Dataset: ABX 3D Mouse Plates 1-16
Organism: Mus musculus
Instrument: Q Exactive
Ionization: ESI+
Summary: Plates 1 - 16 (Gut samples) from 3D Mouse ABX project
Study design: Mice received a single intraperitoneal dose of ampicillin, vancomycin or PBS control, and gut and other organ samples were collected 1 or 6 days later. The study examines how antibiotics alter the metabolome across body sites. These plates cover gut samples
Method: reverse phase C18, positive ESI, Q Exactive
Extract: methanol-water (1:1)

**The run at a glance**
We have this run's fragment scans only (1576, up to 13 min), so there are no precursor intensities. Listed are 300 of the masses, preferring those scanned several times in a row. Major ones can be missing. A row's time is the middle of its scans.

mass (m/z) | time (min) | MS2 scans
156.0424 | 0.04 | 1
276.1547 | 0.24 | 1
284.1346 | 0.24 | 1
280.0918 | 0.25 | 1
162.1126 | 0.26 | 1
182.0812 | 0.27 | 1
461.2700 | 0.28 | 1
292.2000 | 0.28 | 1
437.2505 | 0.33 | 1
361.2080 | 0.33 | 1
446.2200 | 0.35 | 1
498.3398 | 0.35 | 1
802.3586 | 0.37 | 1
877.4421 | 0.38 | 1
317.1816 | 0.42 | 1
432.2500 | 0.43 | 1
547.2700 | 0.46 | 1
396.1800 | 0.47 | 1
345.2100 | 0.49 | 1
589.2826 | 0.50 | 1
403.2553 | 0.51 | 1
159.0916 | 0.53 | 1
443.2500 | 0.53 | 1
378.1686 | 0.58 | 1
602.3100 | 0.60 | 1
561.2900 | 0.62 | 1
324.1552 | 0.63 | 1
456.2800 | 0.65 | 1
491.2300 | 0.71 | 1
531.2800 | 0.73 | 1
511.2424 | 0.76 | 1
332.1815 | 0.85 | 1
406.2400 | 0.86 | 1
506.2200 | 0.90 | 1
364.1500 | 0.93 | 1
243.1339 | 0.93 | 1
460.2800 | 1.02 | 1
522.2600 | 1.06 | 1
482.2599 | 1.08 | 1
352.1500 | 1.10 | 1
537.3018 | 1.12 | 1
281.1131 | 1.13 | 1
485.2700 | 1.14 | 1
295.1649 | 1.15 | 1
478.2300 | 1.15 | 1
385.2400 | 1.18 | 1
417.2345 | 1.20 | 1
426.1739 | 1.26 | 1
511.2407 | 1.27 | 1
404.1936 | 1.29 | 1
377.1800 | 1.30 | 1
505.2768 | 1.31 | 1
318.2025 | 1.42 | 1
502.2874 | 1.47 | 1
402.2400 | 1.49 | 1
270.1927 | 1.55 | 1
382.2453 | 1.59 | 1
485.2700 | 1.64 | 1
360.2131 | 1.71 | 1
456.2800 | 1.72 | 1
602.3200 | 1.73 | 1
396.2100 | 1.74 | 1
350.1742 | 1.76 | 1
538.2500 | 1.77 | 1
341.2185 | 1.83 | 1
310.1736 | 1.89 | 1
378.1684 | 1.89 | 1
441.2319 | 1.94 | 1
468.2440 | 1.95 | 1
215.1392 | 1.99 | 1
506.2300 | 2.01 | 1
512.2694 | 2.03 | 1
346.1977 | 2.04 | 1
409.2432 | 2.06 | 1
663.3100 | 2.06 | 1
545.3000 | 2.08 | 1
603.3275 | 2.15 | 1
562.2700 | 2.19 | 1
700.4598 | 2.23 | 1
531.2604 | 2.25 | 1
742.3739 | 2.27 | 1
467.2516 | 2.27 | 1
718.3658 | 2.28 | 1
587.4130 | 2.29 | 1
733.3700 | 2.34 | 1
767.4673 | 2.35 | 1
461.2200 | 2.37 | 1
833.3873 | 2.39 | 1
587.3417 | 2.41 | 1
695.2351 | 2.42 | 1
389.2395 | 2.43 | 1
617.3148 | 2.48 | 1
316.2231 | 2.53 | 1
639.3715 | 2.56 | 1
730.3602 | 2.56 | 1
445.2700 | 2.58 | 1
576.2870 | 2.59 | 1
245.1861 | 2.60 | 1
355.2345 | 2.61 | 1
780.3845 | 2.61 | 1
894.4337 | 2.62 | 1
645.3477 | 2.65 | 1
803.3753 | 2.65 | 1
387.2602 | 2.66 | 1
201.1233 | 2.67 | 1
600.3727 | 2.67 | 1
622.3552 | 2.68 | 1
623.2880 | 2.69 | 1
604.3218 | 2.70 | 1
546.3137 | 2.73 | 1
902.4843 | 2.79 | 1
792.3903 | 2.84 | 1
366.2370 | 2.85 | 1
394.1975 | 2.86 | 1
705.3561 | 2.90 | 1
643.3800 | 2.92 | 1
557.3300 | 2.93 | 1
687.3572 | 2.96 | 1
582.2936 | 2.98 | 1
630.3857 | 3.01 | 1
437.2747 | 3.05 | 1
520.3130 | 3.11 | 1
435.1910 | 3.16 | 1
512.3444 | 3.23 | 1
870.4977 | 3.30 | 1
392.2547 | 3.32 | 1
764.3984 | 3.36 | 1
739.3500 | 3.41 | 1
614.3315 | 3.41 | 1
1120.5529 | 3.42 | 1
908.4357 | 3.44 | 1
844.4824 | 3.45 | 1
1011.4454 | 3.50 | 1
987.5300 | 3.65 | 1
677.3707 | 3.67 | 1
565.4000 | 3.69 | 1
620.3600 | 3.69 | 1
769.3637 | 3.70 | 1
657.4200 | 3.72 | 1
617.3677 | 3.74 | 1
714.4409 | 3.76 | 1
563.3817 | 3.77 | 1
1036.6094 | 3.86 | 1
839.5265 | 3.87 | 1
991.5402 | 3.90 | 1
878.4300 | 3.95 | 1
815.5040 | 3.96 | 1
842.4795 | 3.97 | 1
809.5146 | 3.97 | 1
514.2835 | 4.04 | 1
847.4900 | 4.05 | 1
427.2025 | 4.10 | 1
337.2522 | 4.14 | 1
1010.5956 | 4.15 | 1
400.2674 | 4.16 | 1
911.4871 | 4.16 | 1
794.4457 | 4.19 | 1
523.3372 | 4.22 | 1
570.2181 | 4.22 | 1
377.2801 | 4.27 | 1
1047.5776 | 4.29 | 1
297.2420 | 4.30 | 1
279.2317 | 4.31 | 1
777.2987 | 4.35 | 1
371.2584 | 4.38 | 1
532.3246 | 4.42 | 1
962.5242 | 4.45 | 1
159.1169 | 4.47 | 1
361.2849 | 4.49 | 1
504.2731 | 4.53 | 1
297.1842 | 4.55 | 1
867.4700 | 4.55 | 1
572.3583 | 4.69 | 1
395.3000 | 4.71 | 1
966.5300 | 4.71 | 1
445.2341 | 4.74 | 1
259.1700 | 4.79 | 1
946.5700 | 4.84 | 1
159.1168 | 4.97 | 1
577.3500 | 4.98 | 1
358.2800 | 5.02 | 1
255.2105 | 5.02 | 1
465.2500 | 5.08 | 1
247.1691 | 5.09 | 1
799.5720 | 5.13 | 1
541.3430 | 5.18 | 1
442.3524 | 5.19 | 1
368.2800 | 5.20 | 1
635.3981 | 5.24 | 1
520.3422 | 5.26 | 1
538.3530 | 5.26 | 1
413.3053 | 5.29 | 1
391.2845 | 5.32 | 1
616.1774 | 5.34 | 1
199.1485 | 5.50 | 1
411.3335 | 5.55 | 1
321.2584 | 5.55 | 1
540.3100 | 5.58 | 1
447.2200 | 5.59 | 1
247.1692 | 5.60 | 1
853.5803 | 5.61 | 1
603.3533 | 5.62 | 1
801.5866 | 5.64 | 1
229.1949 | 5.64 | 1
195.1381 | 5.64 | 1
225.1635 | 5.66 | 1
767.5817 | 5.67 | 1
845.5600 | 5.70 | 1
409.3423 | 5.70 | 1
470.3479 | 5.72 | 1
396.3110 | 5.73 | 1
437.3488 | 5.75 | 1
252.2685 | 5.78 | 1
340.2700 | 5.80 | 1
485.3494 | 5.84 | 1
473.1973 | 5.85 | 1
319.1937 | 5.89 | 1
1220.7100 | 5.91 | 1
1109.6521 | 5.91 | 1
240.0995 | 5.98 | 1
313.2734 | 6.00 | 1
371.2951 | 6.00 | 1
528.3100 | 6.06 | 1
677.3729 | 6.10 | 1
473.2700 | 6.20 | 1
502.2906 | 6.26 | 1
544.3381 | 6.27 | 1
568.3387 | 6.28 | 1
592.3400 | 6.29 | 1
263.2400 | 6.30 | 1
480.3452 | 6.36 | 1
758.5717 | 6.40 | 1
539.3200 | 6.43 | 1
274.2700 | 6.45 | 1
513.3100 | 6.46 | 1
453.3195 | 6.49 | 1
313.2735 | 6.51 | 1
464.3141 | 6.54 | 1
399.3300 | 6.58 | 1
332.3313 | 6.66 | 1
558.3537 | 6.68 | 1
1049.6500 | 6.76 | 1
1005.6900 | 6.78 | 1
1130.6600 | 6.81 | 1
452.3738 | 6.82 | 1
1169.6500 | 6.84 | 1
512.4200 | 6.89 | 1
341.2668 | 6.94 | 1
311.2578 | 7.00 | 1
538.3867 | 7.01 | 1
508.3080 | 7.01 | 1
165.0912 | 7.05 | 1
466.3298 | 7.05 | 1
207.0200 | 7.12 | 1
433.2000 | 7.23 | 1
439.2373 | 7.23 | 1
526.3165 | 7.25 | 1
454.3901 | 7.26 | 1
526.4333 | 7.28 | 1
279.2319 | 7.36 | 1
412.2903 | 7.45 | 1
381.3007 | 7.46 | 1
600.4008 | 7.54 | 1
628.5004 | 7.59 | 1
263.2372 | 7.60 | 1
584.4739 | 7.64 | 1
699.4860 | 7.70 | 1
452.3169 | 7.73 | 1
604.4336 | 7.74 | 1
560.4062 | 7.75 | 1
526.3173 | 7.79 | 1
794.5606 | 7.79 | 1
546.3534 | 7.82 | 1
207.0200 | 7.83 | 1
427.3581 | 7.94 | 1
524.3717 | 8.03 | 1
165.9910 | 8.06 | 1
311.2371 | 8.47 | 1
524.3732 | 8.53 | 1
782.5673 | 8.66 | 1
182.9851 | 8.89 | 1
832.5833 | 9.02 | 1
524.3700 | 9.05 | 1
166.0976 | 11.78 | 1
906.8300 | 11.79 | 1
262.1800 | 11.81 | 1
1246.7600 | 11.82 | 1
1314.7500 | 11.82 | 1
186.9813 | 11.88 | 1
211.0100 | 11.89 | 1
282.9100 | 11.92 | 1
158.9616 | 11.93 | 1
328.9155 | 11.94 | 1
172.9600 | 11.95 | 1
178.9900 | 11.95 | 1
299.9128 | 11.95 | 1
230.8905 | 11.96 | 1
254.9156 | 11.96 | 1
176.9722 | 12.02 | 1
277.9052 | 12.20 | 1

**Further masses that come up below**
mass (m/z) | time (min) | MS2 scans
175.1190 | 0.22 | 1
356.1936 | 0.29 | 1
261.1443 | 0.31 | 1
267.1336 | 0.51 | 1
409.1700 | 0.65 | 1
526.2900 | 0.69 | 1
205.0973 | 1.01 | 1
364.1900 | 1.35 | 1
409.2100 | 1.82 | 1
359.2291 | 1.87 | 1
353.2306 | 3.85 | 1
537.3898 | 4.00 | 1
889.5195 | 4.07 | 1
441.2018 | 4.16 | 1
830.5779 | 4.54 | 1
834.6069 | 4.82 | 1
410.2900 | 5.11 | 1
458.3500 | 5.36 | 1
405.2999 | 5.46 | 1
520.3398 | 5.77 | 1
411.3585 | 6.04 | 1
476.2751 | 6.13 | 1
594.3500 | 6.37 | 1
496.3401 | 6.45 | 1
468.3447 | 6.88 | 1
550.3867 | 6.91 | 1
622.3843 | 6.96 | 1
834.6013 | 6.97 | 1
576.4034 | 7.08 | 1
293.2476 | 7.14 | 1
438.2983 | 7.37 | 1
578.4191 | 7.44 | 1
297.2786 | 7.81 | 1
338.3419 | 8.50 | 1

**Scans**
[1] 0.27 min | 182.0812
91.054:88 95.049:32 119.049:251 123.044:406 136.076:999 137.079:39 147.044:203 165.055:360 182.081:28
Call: Level 2: Tyrosine | C9H11NO3 | [M+H]+ | NC(Cc1ccc(O)cc1)C(=O)O. (Carboxylic acids and derivatives).
Fragment ions:
182.081: C9H12NO3+ precursor
165.055: C9H9O3+ (NH3 lost)
147.044: C9H7O2+ (H2O + NH3 lost)
136.076: C8H10NO+ (CH2O2 lost)
123.044: C7H7O2+ (C2H5NO lost)
119.049: C8H7O+ (CH5NO2 lost)
95.049: C6H7O+ (C3H5NO2 lost)
91.054: C7H7+ (C2H5NO3 lost)

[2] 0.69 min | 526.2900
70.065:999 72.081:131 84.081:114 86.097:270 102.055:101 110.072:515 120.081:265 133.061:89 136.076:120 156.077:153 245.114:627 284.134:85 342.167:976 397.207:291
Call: Tentatively CCC(C)C(N)C(=O)NC(C)C(=O)N1CCCC1C(=O)N1CCCC1C(=O)NC(CCC(=O)O)C(=O)O or a related isomer (C24H39N5O8, [M+H]+). Likely class: Polypeptides.
Fragment ions:
397.207: C18H29N4O6+
342.167: C15H24N3O6+
284.134: C10H22NO8+
245.114: C10H17N2O5+
156.077: C6H10N3O2+
136.076: C8H10NO+
133.061: C4H9N2O3+
120.081: C8H10N+
110.072: C5H8N3+
102.055: C4H8NO2+
86.097: C5H12N+
84.081: C5H10N+
72.081: C4H10N+
70.065: C4H8N+
Candidates for C24H39N5O8 [M+H]+, with the chance of each:
CCC(C)C(N)C(=O)NC(C)C(=O)N1CCCC1C(=O)N1CCCC1C(=O)NC(CCC(=O)O)C(=O)O, p=21%
CC(C)CC(N)C(=O)NC(C)C(=O)N1CCCC1C(=O)N1CCCC1C(=O)NC(CCC(=O)O)C(=O)O (in silico), p=3%
something else, p=76%

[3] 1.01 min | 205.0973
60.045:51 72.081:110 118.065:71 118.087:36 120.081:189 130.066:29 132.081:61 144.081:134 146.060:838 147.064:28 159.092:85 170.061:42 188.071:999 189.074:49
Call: Putatively Tryptophan (C11H12N2O2, [M+H]+): NC(Cc1c[nH]c2ccccc12)C(=O)O Could also be O=C(O)CNCc1c[nH]c2ccccc12. Class: Indoles and derivatives.
Fragment ions:
188.071: C11H10NO2+ (NH3 lost)
170.061: C11H8NO+ (H2O + NH3 lost)
159.092: C10H11N2+ (CH2O2 lost)
146.060: C9H8NO+ (C2H5NO lost)
144.081: C10H10N+ (CH3NO2 lost)
132.081: C9H10N+ (C2H3NO2 lost)
130.066: C9H8N+ (C2H5NO2 lost)
118.065: C8H8N+ (C3H5NO2 lost)

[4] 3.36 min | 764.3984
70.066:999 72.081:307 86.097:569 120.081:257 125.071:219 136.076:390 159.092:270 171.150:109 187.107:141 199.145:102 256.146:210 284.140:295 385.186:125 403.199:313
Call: Likely CC(C)C(N)C(=O)NC(C(=O)NC(Cc1ccc(O)cc1)C(=O)N1CCCC1C(=O)NC(Cc1c[nH]c2ccccc12)C(=O)NC(C(=O)O)C(C)O)C(C)C or a close isomer (C39H53N7O9, [M+H]+). Likely class: Polypeptides.
Fragment ions:
403.199: C20H27N4O5+
284.140: C16H18N3O2+
256.146: C17H20O2+•
199.145: C10H19N2O2+
187.107: C8H15N2O3+
171.150: C9H19N2O+
159.092: C10H11N2+
136.076: C8H10NO+
125.071: C6H9N2O+
120.081: C8H10N+
86.097: C5H12N+
72.081: C4H10N+
70.066: C4H8N+

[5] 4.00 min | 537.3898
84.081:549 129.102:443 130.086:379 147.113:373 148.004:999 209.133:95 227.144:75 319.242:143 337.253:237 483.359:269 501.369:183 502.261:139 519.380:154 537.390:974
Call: Likely Lys-CA, CC(CCC(=O)NC(CCCCN)C(=O)O)C1CCC2C3C(O)CC4CC(O)CCC4(C)C3CC(O)C12C or a close isomer (C30H52N2O6, [M+H]+). Likely class: Steroids and steroid derivatives.
Fragment ions:
537.390: C30H53N2O6+ precursor
519.380: C30H51N2O5+ (H2O lost)
501.369: C30H49N2O4+ (2 H2O lost)
483.359: C30H47N2O3+ (3 H2O lost)
227.144: C16H19O+
209.133: C16H17+
147.113: C6H15N2O2+
130.086: C6H12NO2+
129.102: C6H13N2O+
84.081: C5H10N+
Candidates for C30H52N2O6 [M+H]+, with the chance of each:
Lys-CA, CC(CCC(=O)NC(CCCCN)C(=O)O)C1CCC2C3C(O)CC4CC(O)CCC4(C)C3CC(O)C12C, p=31%
something else, p=69%

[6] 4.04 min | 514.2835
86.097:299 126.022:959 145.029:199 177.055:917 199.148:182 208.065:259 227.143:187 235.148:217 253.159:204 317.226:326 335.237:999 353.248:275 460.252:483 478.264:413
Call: [M+H]+ of C26H43NO7S; best candidate, uncertain: 7-oxo-taurodeoxycholate, CC(CCC(=O)NCCS(=O)(=O)O)C1CCC2C3C(=O)CC4CC(O)CCC4(C)C3CC(O)C12C. Likely class: Steroids and steroid derivatives.
Fragment ions:
478.264: C26H40NO5S+ (2 H2O lost)
460.252: C26H38NO4S+ (3 H2O lost)
353.248: C24H33O2+
335.237: C24H31O+
317.226: C24H29+
253.159: C18H21O+
235.148: C18H19+
227.143: C16H19O+
208.065: C7H14NO4S+
199.148: C15H19+
177.055: C10H9O3+
145.029: C9H5O2+
126.022: C2H8NO3S+
86.097: C5H12N+
Candidates for C26H43NO7S [M+H]+, with the chance of each:
7-oxo-taurodeoxycholate, CC(CCC(=O)NCCS(=O)(=O)O)C1CCC2C3C(=O)CC4CC(O)CCC4(C)C3CC(O)C12C, p=53%
something else, p=47%

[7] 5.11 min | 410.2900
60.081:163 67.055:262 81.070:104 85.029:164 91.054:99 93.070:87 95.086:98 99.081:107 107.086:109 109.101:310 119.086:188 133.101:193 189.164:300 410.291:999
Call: [M+H]+ of CAR 16:3;O, C23H39NO5 (rule-based lipid annotation).
Fragment ions:
410.291: C23H40NO5+ precursor
189.164: C14H21+
133.101: C10H13+
119.086: C9H11+
109.101: C8H13+
107.086: C8H11+
99.081: C6H11O+
95.086: C7H11+
93.070: C7H9+
91.054: C7H7+
85.029: C4H5O2+
81.070: C6H9+
67.055: C5H7+
60.081: C3H10N+

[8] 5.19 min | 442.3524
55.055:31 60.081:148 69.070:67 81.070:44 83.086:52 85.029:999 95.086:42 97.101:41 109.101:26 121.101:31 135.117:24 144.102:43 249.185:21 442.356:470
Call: Level 3: CAR 18:1;O | C25H47NO5 | [M+H]+.
Fragment ions:
442.356: C25H48NO5+ precursor
144.102: C7H14NO2+
97.101: C7H13+
95.086: C7H11+
85.029: C4H5O2+
83.086: C6H11+
81.070: C6H9+
69.070: C5H9+
60.081: C3H10N+

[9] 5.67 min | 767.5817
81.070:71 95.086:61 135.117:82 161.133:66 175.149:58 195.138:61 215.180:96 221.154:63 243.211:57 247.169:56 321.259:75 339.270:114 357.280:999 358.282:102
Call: Tentatively CC(CCC(=O)OC1CCC2(C)C(CCC3C2CC(O)C2(C)C(C(C)CCC(=O)O)CCC32)C1)C1CCC2C3CCC4CC(O)CCC4(C)C3CC(O)C12C or a related isomer (C48H78O7, [M+H]+). Likely class: Steroids and steroid derivatives.
Fragment ions:
357.280: C24H37O2+
339.270: C24H35O+
321.259: C24H33+
247.169: C16H23O2+
243.211: C18H27+
221.154: C14H21O2+
215.180: C16H23+
195.138: C12H19O2+
175.149: C13H19+
161.133: C12H17+
135.117: C10H15+
95.086: C7H11+
81.070: C6H9+

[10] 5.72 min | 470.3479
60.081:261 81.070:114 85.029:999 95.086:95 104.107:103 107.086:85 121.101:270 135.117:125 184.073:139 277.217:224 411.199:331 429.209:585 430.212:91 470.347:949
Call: Lipid: CAR 19:2;O2 (C26H47NO6, [M+H]+).
Fragment ions:
470.347: C26H48NO6+ precursor
277.217: C18H29O2+
135.117: C10H15+
121.101: C9H13+
107.086: C8H11+
104.107: C5H14NO+
95.086: C7H11+
85.029: C4H5O2+
81.070: C6H9+
60.081: C3H10N+

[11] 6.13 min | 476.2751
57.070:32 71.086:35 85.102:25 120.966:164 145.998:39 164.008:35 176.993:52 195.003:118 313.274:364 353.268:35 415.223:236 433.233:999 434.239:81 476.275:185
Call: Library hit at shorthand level: LPE 16:0 | C21H44NO7P | [M+Na]+. (lysophosphatidylethanolamine).
Fragment ions:
476.275: C21H44NNaO7P+ precursor
433.233: C19H39NaO7P+ (C2H5N lost)
415.223: C19H37NaO6P+ (C2H7NO lost)
353.268: C19H38NaO4+
313.274: C19H37O3+
195.003: C3H9NaO6P+
176.993: C3H7NaO5P+
164.008: C2H8NNaO4P+
145.998: C2H6NNaO3P+
85.102: C6H13+

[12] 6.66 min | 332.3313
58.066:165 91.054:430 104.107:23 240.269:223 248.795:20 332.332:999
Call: [M]+ of C23H42N: Benzyl-dimethyl-tetradecylammonium, CCCCCCCCCCCCCC[N+](C)(C)Cc1ccccc1, or an isomer much like it. Likely class: Benzene and substituted derivatives.
Fragment ions:
332.332: C23H42N+ precursor
240.269: C16H34N+ (C7H8 lost)
91.054: C7H7+
58.066: C3H8N+

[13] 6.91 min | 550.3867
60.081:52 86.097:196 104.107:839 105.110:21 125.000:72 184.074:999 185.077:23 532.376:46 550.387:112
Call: Level 3: LPC 20:1 | C28H56NO7P | [M+H]+.
Fragment ions:
550.387: C28H57NO7P+ precursor
532.376: C28H55NO6P+ (H2O lost)
184.074: C5H15NO4P+
125.000: C2H6O4P+
104.107: C5H14NO+
86.097: C5H12N+
60.081: C3H10N+

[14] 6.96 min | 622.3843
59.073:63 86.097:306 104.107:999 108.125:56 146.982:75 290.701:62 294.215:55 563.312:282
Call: A weak lead: LPC 24:4, C32H58NO7P, [M+Na]+.
Fragment ions:
563.312: C29H49NaO7P+ (C3H9N lost)
146.982: C2H5NaO4P+
104.107: C5H14NO+
86.097: C5H12N+

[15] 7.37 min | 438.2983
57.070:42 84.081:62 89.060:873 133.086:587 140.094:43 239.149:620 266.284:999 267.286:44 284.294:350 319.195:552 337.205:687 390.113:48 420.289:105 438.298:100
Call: Likely the lipid LPE O-16:1 (C21H44NO6P, [M+H]+).
Fragment ions:
438.298: C21H45NO6P+ precursor
420.289: C21H43NO5P+ (H2O lost)
284.294: C18H38NO+
266.284: C18H36N+
84.081: C5H10N+
57.070: C4H9+

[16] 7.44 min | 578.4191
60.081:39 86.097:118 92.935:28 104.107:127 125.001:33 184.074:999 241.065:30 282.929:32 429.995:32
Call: Level 3: LPC 22:1 | C30H60NO7P | [M+H]+.
Fragment ions:
184.074: C5H15NO4P+
104.107: C5H14NO+
86.097: C5H12N+

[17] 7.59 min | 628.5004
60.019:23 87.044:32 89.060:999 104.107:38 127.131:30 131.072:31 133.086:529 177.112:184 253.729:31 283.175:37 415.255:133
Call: Tentatively CCCCCCCCCCCCCCOCCOCCOCCOCCOCCOCCOCCOCCOCCO or a related isomer (C32H66O10, [M+NH4]+). Likely class: Organooxygen compounds.
Fragment ions:
415.255: C18H39O10+
177.112: C8H17O4+
133.086: C6H13O3+
89.060: C4H9O2+

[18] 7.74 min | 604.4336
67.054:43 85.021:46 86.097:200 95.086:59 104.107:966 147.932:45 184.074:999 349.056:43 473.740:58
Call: lysophosphatidylcholine; LPC 24:2; C32H62NO7P; [M+H]+. The chain is known only by its carbons and double bonds.
Fragment ions:
184.074: C5H15NO4P+
104.107: C5H14NO+
95.086: C7H11+
86.097: C5H12N+
67.054: C5H7+

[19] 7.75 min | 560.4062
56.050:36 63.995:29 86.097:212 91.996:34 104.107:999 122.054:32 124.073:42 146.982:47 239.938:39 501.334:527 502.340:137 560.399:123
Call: Likely the lipid LPC O-20:0 (C28H60NO6P, [M+Na]+).
Fragment ions:
501.334: C25H51NaO6P+ (C3H9N lost)
146.982: C2H5NaO4P+
124.073: C5H11NNaO+
104.107: C5H14NO+
86.097: C5H12N+

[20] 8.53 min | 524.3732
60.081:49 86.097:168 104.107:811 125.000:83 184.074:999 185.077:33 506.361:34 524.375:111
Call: LPC 18:0, C26H54NO7P, [M+H]+; lysophosphatidylcholine by its class-specific fragments.
Fragment ions:
524.375: C26H55NO7P+ precursor
184.074: C5H15NO4P+
125.000: C2H6O4P+
104.107: C5H14NO+
86.097: C5H12N+
60.081: C3H10N+

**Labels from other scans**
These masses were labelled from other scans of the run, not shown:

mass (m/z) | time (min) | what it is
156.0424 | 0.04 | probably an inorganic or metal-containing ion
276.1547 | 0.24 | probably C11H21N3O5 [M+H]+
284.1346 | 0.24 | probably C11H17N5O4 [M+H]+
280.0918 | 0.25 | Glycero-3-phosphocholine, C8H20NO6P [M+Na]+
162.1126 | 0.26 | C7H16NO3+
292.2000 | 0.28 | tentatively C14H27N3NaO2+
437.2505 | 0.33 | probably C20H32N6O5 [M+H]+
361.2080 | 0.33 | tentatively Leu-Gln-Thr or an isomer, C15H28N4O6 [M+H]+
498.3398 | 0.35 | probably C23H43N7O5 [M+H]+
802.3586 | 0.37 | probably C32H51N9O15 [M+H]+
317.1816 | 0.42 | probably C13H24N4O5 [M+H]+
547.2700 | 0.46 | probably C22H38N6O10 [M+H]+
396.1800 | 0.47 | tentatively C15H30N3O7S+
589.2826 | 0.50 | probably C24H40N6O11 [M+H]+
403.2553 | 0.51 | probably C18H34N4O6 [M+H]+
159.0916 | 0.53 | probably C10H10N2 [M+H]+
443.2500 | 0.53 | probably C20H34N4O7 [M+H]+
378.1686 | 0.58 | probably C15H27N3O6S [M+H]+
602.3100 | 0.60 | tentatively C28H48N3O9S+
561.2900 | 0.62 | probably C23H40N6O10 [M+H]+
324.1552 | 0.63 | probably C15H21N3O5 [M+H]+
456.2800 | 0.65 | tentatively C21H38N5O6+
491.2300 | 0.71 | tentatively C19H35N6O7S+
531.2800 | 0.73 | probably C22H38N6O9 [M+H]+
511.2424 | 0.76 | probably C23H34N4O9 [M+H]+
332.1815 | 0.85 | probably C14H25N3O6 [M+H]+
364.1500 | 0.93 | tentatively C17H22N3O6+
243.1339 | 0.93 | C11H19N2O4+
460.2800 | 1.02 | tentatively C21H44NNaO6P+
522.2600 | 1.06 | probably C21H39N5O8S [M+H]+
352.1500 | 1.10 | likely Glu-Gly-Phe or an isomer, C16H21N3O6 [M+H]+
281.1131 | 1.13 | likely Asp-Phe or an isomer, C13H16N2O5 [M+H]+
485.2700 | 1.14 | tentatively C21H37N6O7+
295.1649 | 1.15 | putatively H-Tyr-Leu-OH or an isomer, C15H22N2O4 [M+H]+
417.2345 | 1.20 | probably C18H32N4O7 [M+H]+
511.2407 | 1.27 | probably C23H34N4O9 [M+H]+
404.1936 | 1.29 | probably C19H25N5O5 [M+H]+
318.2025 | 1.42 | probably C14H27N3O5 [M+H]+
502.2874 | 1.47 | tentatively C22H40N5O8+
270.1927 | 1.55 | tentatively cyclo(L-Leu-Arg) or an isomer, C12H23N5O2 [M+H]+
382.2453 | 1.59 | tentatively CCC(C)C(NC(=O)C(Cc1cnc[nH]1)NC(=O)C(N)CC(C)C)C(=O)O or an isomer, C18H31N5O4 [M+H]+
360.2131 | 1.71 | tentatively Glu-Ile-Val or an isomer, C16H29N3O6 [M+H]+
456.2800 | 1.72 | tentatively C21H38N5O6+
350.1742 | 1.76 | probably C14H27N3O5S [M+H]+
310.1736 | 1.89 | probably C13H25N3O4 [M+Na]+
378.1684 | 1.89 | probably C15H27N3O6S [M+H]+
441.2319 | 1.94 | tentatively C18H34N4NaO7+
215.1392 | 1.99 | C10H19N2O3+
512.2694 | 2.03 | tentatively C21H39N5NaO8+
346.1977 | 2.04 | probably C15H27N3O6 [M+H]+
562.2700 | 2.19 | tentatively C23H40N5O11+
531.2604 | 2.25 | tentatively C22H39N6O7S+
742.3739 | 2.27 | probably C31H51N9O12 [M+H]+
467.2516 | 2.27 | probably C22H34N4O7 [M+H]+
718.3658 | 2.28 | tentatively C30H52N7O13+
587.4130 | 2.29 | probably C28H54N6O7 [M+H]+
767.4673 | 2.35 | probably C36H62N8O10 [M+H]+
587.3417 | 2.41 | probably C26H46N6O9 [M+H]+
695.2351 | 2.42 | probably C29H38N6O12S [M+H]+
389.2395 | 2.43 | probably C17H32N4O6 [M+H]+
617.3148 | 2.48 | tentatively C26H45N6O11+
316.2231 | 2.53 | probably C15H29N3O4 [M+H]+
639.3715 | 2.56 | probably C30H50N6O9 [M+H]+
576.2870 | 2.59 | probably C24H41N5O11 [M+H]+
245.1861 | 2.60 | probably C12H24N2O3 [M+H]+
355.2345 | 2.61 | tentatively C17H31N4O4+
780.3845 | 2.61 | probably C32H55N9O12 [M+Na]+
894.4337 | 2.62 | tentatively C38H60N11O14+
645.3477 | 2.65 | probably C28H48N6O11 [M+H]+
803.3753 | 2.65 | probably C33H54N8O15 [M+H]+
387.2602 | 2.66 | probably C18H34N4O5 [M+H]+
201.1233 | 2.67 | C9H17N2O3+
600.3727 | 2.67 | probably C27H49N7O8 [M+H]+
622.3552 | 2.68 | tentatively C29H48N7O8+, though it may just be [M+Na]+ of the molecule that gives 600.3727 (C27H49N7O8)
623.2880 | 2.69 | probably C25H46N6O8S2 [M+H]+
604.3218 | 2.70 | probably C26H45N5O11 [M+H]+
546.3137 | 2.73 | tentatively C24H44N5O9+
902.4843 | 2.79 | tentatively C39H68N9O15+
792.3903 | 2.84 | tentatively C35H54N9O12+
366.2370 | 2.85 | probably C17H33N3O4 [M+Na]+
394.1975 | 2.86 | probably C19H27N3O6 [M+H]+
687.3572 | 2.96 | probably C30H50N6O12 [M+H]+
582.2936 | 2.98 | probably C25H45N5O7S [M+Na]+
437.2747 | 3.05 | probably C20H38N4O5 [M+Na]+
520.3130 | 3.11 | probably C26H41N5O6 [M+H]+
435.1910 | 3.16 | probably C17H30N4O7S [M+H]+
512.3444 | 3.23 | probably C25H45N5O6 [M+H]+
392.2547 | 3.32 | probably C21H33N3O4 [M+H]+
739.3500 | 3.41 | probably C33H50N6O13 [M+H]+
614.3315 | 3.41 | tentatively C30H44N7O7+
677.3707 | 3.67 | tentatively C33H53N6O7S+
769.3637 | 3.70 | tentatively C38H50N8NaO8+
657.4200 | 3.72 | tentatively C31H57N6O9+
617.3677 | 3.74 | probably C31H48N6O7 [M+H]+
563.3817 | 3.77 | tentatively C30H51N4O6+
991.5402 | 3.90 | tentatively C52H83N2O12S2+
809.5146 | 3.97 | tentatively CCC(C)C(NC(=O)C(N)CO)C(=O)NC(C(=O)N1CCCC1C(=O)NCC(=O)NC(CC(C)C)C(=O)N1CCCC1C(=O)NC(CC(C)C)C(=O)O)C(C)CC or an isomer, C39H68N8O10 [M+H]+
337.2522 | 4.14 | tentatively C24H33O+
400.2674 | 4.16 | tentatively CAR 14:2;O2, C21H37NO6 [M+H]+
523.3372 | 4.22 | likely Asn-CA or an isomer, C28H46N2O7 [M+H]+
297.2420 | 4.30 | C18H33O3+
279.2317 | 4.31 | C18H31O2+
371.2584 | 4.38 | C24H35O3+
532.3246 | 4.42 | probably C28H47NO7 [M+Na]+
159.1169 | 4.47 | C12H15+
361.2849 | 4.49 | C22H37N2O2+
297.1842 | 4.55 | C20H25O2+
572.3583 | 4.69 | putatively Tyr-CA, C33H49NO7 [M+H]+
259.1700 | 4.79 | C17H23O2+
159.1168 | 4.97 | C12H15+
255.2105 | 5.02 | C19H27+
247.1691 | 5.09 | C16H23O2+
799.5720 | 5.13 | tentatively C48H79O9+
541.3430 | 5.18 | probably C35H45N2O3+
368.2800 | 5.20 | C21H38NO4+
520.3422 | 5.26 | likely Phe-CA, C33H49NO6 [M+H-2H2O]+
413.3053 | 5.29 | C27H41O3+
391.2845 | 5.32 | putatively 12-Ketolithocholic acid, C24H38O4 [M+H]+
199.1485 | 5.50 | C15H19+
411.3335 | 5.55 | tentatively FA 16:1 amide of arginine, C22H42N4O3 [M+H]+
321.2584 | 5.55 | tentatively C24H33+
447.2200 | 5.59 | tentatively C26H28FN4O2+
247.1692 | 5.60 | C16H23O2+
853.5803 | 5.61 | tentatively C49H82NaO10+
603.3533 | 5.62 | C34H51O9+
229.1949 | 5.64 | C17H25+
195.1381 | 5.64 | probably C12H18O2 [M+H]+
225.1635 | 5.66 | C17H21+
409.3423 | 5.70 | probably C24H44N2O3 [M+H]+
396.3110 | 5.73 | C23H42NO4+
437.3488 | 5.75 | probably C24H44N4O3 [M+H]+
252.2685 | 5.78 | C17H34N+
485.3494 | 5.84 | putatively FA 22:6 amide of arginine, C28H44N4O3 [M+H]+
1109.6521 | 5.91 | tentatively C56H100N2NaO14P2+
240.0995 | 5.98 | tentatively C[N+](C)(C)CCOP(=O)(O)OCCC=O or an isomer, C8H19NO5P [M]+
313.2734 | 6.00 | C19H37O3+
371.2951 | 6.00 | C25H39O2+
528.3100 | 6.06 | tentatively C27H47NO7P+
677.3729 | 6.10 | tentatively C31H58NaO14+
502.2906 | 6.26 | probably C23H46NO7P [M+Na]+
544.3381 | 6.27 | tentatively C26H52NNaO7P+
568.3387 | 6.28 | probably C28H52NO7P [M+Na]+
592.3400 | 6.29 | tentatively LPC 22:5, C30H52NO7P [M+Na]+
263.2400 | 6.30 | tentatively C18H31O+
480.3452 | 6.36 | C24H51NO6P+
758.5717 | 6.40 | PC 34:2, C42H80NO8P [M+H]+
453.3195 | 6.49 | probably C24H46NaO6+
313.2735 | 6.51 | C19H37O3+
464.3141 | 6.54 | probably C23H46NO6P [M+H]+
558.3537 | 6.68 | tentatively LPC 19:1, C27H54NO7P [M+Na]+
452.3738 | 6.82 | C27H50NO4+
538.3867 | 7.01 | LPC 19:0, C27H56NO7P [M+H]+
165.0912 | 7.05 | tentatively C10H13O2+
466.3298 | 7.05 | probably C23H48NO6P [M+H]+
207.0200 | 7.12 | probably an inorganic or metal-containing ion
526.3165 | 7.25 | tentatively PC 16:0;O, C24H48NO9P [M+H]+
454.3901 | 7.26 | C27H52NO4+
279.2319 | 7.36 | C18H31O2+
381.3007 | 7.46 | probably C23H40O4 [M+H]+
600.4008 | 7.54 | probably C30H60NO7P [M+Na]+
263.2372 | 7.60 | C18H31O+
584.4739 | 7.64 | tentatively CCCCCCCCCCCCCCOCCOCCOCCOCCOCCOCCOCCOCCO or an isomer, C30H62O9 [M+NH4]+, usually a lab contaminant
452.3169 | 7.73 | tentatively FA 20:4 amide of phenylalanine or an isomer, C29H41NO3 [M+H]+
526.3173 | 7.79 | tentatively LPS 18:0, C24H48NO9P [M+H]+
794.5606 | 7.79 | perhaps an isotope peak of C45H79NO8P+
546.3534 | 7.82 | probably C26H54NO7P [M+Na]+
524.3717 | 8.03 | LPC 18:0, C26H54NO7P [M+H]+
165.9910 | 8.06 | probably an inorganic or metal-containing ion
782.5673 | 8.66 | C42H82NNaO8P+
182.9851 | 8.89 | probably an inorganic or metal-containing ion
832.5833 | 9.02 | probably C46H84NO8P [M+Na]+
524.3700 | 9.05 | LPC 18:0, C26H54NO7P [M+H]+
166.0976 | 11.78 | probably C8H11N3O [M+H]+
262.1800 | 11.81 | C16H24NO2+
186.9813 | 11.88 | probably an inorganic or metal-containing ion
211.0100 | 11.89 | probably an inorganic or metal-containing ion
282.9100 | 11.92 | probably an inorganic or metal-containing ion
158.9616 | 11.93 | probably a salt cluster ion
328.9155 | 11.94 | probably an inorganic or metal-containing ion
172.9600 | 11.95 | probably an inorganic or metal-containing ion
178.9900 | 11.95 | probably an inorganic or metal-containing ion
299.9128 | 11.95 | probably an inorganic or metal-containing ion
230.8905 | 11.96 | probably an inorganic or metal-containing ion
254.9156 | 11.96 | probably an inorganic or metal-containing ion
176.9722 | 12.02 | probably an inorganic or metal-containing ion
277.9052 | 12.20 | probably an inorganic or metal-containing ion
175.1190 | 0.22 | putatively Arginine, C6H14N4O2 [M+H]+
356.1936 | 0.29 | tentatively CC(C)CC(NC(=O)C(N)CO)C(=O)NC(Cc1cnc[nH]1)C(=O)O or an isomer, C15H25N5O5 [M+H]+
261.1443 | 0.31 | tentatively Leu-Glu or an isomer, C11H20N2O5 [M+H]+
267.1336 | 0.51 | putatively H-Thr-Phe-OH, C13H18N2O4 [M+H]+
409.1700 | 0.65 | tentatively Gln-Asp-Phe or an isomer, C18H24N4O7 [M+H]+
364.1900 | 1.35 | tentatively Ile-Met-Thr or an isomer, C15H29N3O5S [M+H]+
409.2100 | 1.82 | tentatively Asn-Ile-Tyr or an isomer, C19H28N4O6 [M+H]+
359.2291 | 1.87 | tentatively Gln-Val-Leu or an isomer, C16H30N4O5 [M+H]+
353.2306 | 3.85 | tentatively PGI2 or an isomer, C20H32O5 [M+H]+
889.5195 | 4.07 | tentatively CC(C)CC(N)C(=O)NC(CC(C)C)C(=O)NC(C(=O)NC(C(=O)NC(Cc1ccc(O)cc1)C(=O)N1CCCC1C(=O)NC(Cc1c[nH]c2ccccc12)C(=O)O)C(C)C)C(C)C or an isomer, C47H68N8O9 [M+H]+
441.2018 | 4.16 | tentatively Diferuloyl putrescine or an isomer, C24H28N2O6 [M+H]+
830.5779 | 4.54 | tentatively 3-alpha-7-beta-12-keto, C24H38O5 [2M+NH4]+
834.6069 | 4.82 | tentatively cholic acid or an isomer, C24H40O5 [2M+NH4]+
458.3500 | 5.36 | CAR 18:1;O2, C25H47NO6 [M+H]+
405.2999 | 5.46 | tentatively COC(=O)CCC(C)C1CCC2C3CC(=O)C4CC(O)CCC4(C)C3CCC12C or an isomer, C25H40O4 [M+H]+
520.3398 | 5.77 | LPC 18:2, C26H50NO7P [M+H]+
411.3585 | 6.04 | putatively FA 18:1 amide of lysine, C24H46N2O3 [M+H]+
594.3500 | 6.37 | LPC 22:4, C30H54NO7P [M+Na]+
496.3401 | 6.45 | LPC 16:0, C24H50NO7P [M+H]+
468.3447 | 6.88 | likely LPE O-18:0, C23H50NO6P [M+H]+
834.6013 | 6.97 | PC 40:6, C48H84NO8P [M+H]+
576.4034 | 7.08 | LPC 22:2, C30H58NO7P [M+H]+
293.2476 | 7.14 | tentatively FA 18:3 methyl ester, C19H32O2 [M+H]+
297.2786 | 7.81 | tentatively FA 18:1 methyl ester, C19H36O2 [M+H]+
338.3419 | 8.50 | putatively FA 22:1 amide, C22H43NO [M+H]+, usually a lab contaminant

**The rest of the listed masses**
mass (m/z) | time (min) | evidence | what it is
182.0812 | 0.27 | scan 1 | putatively Tyrosine, C9H11NO3 [M+H]+
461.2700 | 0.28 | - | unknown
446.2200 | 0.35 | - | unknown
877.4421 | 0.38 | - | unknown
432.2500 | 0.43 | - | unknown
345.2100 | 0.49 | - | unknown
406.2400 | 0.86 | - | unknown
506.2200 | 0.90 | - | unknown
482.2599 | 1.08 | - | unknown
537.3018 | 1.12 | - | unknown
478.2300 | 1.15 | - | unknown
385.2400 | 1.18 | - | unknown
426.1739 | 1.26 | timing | probably [M+Na]+ of the molecule that gives 404.1936 (C19H25N5O5)
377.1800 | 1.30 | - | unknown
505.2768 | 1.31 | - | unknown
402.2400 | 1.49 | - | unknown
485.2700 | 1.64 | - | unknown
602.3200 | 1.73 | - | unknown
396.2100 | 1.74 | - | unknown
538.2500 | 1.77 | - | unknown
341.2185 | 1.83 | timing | probably [M+H-H2O]+ of the molecule that gives 359.2291 (tentatively Gln-Val-Leu or an isomer)
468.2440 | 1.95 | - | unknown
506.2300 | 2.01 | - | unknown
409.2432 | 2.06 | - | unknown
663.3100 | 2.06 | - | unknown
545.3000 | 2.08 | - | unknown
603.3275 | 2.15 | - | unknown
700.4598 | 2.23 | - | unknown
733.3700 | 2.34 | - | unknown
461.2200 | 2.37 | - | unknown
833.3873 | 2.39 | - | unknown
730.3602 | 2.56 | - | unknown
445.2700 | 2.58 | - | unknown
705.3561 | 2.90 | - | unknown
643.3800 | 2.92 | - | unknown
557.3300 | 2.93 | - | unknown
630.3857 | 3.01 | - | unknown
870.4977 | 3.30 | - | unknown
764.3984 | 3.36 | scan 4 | likely CC(C)C(N)C(=O)NC(C(=O)NC(Cc1ccc(O)cc1)C(=O)N1CCCC1C(=O)NC(Cc1c[nH]c2ccccc12)C(=O)NC(C(=O)O)C(C)O)C(C)C or an isomer, C39H53N7O9 [M+H]+
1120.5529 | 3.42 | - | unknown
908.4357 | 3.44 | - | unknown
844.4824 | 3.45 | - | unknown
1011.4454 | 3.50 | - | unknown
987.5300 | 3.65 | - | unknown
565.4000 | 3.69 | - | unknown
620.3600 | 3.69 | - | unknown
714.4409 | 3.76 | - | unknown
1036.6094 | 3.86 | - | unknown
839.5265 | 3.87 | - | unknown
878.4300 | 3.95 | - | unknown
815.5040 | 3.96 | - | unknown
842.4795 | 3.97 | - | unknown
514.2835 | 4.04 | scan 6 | tentatively 7-oxo-taurodeoxycholate, C26H43NO7S [M+H]+
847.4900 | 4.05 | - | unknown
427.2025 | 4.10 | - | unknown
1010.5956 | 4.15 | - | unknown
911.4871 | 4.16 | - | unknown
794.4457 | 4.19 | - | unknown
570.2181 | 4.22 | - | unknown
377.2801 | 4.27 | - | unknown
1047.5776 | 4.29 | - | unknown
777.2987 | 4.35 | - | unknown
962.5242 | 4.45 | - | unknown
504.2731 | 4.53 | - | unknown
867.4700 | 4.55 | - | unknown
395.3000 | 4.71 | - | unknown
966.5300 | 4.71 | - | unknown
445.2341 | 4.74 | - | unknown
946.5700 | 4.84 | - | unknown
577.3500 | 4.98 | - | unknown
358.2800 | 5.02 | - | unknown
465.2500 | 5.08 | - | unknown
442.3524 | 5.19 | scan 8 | CAR 18:1;O, C25H47NO5 [M+H]+
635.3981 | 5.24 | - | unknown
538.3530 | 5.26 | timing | probably [M+H-H2O]+ of the molecule that gives 520.3422 (likely Phe-CA)
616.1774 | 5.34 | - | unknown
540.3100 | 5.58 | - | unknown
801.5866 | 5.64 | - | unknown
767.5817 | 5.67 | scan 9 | tentatively CC(CCC(=O)OC1CCC2(C)C(CCC3C2CC(O)C2(C)C(C(C)CCC(=O)O)CCC32)C1)C1CCC2C3CCC4CC(O)CCC4(C)C3CC(O)C12C or an isomer, C48H78O7 [M+H]+
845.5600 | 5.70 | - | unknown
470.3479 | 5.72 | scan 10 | CAR 19:2;O2, C26H47NO6 [M+H]+
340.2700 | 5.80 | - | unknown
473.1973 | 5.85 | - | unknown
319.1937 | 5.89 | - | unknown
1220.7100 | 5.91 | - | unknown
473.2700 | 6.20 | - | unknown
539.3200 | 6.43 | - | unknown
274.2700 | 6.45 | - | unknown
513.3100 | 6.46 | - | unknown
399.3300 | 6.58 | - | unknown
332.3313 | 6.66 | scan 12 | Benzyl-dimethyl-tetradecylammonium or an isomer, C23H42N [M]+, usually a lab contaminant
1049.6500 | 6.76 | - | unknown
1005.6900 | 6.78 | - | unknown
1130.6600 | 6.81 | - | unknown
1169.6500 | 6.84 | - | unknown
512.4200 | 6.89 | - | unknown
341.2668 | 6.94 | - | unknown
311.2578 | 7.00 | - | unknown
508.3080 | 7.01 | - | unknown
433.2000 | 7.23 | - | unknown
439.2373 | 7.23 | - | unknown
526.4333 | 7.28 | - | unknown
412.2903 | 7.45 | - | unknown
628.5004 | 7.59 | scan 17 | tentatively CCCCCCCCCCCCCCOCCOCCOCCOCCOCCOCCOCCOCCOCCO or an isomer, C32H66O10 [M+NH4]+, usually a lab contaminant
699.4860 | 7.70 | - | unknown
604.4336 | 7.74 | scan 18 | LPC 24:2, C32H62NO7P [M+H]+
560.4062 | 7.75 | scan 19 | likely LPC O-20:0, C28H60NO6P [M+Na]+
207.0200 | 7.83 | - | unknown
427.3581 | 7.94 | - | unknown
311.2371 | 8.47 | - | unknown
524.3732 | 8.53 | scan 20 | LPC 18:0, C26H54NO7P [M+H]+
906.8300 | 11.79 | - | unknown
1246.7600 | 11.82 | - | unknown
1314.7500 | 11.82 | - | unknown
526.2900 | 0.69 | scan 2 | tentatively CCC(C)C(N)C(=O)NC(C)C(=O)N1CCCC1C(=O)N1CCCC1C(=O)NC(CCC(=O)O)C(=O)O or an isomer, C24H39N5O8 [M+H]+
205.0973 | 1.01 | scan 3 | putatively Tryptophan or an isomer, C11H12N2O2 [M+H]+
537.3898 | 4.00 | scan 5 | likely Lys-CA or an isomer, C30H52N2O6 [M+H]+
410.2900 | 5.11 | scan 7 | CAR 16:3;O, C23H39NO5 [M+H]+
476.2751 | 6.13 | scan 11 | putatively LPE 16:0, C21H44NO7P [M+Na]+
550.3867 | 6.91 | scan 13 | LPC 20:1, C28H56NO7P [M+H]+
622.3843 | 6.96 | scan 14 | tentatively LPC 24:4, C32H58NO7P [M+Na]+
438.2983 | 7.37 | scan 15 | likely LPE O-16:1, C21H44NO6P [M+H]+
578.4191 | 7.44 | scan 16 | LPC 22:1, C30H60NO7P [M+H]+

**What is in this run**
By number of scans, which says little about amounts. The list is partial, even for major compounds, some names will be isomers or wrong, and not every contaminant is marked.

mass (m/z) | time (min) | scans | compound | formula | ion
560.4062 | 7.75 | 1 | likely LPC O-20:0 | C28H60NO6P | [M+Na]+
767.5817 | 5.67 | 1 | tentatively CC(CCC(=O)OC1CCC2(C)C(CCC3C2CC(O)C2(C)C(C(C)CCC(=O)O)CCC32)C1)C1CCC2C3CCC4CC(O)CCC4(C)C3CC(O)C12C or an isomer | C48H78O7 | [M+H]+
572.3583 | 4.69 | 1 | putatively Tyr-CA | C33H49NO7 | [M+H]+
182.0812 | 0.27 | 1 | putatively Tyrosine | C9H11NO3 | [M+H]+
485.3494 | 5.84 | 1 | putatively FA 22:6 amide of arginine | C28H44N4O3 | [M+H]+
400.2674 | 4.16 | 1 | tentatively CAR 14:2;O2 | C21H37NO6 | [M+H]+
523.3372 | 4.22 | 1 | likely Asn-CA or an isomer | C28H46N2O7 | [M+H]+
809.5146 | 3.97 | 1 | tentatively CCC(C)C(NC(=O)C(N)CO)C(=O)NC(C(=O)N1CCCC1C(=O)NCC(=O)NC(CC(C)C)C(=O)N1CCCC1C(=O)NC(CC(C)C)C(=O)O)C(C)CC or an isomer | C39H68N8O10 | [M+H]+
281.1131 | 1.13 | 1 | likely Asp-Phe or an isomer | C13H16N2O5 | [M+H]+
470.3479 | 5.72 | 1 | CAR 19:2;O2 | C26H47NO6 | [M+H]+
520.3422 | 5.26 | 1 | likely Phe-CA | C33H49NO6 | [M+H-2H2O]+
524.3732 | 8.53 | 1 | LPC 18:0 | C26H54NO7P | [M+H]+
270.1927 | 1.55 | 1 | tentatively cyclo(L-Leu-Arg) or an isomer | C12H23N5O2 | [M+H]+
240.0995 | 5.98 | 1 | tentatively C[N+](C)(C)CCOP(=O)(O)OCCC=O or an isomer | C8H19NO5P | [M]+
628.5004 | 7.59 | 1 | tentatively CCCCCCCCCCCCCCOCCOCCOCCOCCOCCOCCOCCOCCOCCO or an isomer, usually a lab contaminant | C32H66O10 | [M+NH4]+
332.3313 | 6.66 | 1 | Benzyl-dimethyl-tetradecylammonium or an isomer, usually a lab contaminant | C23H42N | [M]+
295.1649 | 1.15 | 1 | putatively H-Tyr-Leu-OH or an isomer | C15H22N2O4 | [M+H]+
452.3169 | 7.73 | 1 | tentatively FA 20:4 amide of phenylalanine or an isomer | C29H41NO3 | [M+H]+
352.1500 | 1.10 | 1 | likely Glu-Gly-Phe or an isomer | C16H21N3O6 | [M+H]+
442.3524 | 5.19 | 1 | CAR 18:1;O | C25H47NO5 | [M+H]+
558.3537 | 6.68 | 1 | tentatively LPC 19:1 | C27H54NO7P | [M+Na]+
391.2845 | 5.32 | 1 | putatively 12-Ketolithocholic acid | C24H38O4 | [M+H]+
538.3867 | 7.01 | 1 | LPC 19:0 | C27H56NO7P | [M+H]+
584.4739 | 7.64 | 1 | tentatively CCCCCCCCCCCCCCOCCOCCOCCOCCOCCOCCOCCOCCO or an isomer, usually a lab contaminant | C30H62O9 | [M+NH4]+
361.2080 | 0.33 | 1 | tentatively Leu-Gln-Thr or an isomer | C15H28N4O6 | [M+H]+
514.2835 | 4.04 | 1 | tentatively 7-oxo-taurodeoxycholate | C26H43NO7S | [M+H]+
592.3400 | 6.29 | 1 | tentatively LPC 22:5 | C30H52NO7P | [M+Na]+
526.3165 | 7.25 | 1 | tentatively PC 16:0;O | C24H48NO9P | [M+H]+
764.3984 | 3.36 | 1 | likely CC(C)C(N)C(=O)NC(C(=O)NC(Cc1ccc(O)cc1)C(=O)N1CCCC1C(=O)NC(Cc1c[nH]c2ccccc12)C(=O)NC(C(=O)O)C(C)O)C(C)C or an isomer | C39H53N7O9 | [M+H]+
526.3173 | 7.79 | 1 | tentatively LPS 18:0 | C24H48NO9P | [M+H]+
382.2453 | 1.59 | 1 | tentatively CCC(C)C(NC(=O)C(Cc1cnc[nH]1)NC(=O)C(N)CC(C)C)C(=O)O or an isomer | C18H31N5O4 | [M+H]+
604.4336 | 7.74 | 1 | LPC 24:2 | C32H62NO7P | [M+H]+
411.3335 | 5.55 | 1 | tentatively FA 16:1 amide of arginine | C22H42N4O3 | [M+H]+
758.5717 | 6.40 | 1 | PC 34:2 | C42H80NO8P | [M+H]+
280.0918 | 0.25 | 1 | Glycero-3-phosphocholine | C8H20NO6P | [M+Na]+
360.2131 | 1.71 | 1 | tentatively Glu-Ile-Val or an isomer | C16H29N3O6 | [M+H]+
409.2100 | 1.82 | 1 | tentatively Asn-Ile-Tyr or an isomer | C19H28N4O6 | [M+H]+
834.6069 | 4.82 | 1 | tentatively cholic acid or an isomer | C24H40O5 | [2M+NH4]+
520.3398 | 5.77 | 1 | LPC 18:2 | C26H50NO7P | [M+H]+
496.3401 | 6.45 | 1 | LPC 16:0 | C24H50NO7P | [M+H]+
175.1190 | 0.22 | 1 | putatively Arginine | C6H14N4O2 | [M+H]+
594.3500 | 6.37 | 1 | LPC 22:4 | C30H54NO7P | [M+Na]+
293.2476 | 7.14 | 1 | tentatively FA 18:3 methyl ester | C19H32O2 | [M+H]+
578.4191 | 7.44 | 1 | LPC 22:1 | C30H60NO7P | [M+H]+
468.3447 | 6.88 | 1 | likely LPE O-18:0 | C23H50NO6P | [M+H]+
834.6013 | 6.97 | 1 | PC 40:6 | C48H84NO8P | [M+H]+
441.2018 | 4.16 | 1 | tentatively Diferuloyl putrescine or an isomer | C24H28N2O6 | [M+H]+
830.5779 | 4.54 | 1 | tentatively 3-alpha-7-beta-12-keto | C24H38O5 | [2M+NH4]+
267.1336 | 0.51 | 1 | putatively H-Thr-Phe-OH | C13H18N2O4 | [M+H]+
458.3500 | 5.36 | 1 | CAR 18:1;O2 | C25H47NO6 | [M+H]+
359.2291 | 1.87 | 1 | tentatively Gln-Val-Leu or an isomer | C16H30N4O5 | [M+H]+
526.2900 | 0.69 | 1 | tentatively CCC(C)C(N)C(=O)NC(C)C(=O)N1CCCC1C(=O)N1CCCC1C(=O)NC(CCC(=O)O)C(=O)O or an isomer | C24H39N5O8 | [M+H]+
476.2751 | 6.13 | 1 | putatively LPE 16:0 | C21H44NO7P | [M+Na]+
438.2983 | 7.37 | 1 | likely LPE O-16:1 | C21H44NO6P | [M+H]+
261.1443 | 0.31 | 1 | tentatively Leu-Glu or an isomer | C11H20N2O5 | [M+H]+
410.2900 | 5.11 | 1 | CAR 16:3;O | C23H39NO5 | [M+H]+
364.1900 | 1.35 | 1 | tentatively Ile-Met-Thr or an isomer | C15H29N3O5S | [M+H]+
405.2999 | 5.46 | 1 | tentatively COC(=O)CCC(C)C1CCC2C3CC(=O)C4CC(O)CCC4(C)C3CCC12C or an isomer | C25H40O4 | [M+H]+
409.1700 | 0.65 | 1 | tentatively Gln-Asp-Phe or an isomer | C18H24N4O7 | [M+H]+
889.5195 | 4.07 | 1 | tentatively CC(C)CC(N)C(=O)NC(CC(C)C)C(=O)NC(C(=O)NC(C(=O)NC(Cc1ccc(O)cc1)C(=O)N1CCCC1C(=O)NC(Cc1c[nH]c2ccccc12)C(=O)O)C(C)C)C(C)C or an isomer | C47H68N8O9 | [M+H]+
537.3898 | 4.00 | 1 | likely Lys-CA or an isomer | C30H52N2O6 | [M+H]+
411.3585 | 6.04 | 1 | putatively FA 18:1 amide of lysine | C24H46N2O3 | [M+H]+
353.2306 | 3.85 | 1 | tentatively PGI2 or an isomer | C20H32O5 | [M+H]+
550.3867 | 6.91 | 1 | LPC 20:1 | C28H56NO7P | [M+H]+
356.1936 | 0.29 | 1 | tentatively CC(C)CC(NC(=O)C(N)CO)C(=O)NC(Cc1cnc[nH]1)C(=O)O or an isomer | C15H25N5O5 | [M+H]+
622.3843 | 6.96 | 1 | tentatively LPC 24:4 | C32H58NO7P | [M+Na]+
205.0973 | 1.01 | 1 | putatively Tryptophan or an isomer | C11H12N2O2 | [M+H]+
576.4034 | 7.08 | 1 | LPC 22:2 | C30H58NO7P | [M+H]+
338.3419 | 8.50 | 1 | putatively FA 22:1 amide, usually a lab contaminant | C22H43NO | [M+H]+
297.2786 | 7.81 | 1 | tentatively FA 18:1 methyl ester | C19H36O2 | [M+H]+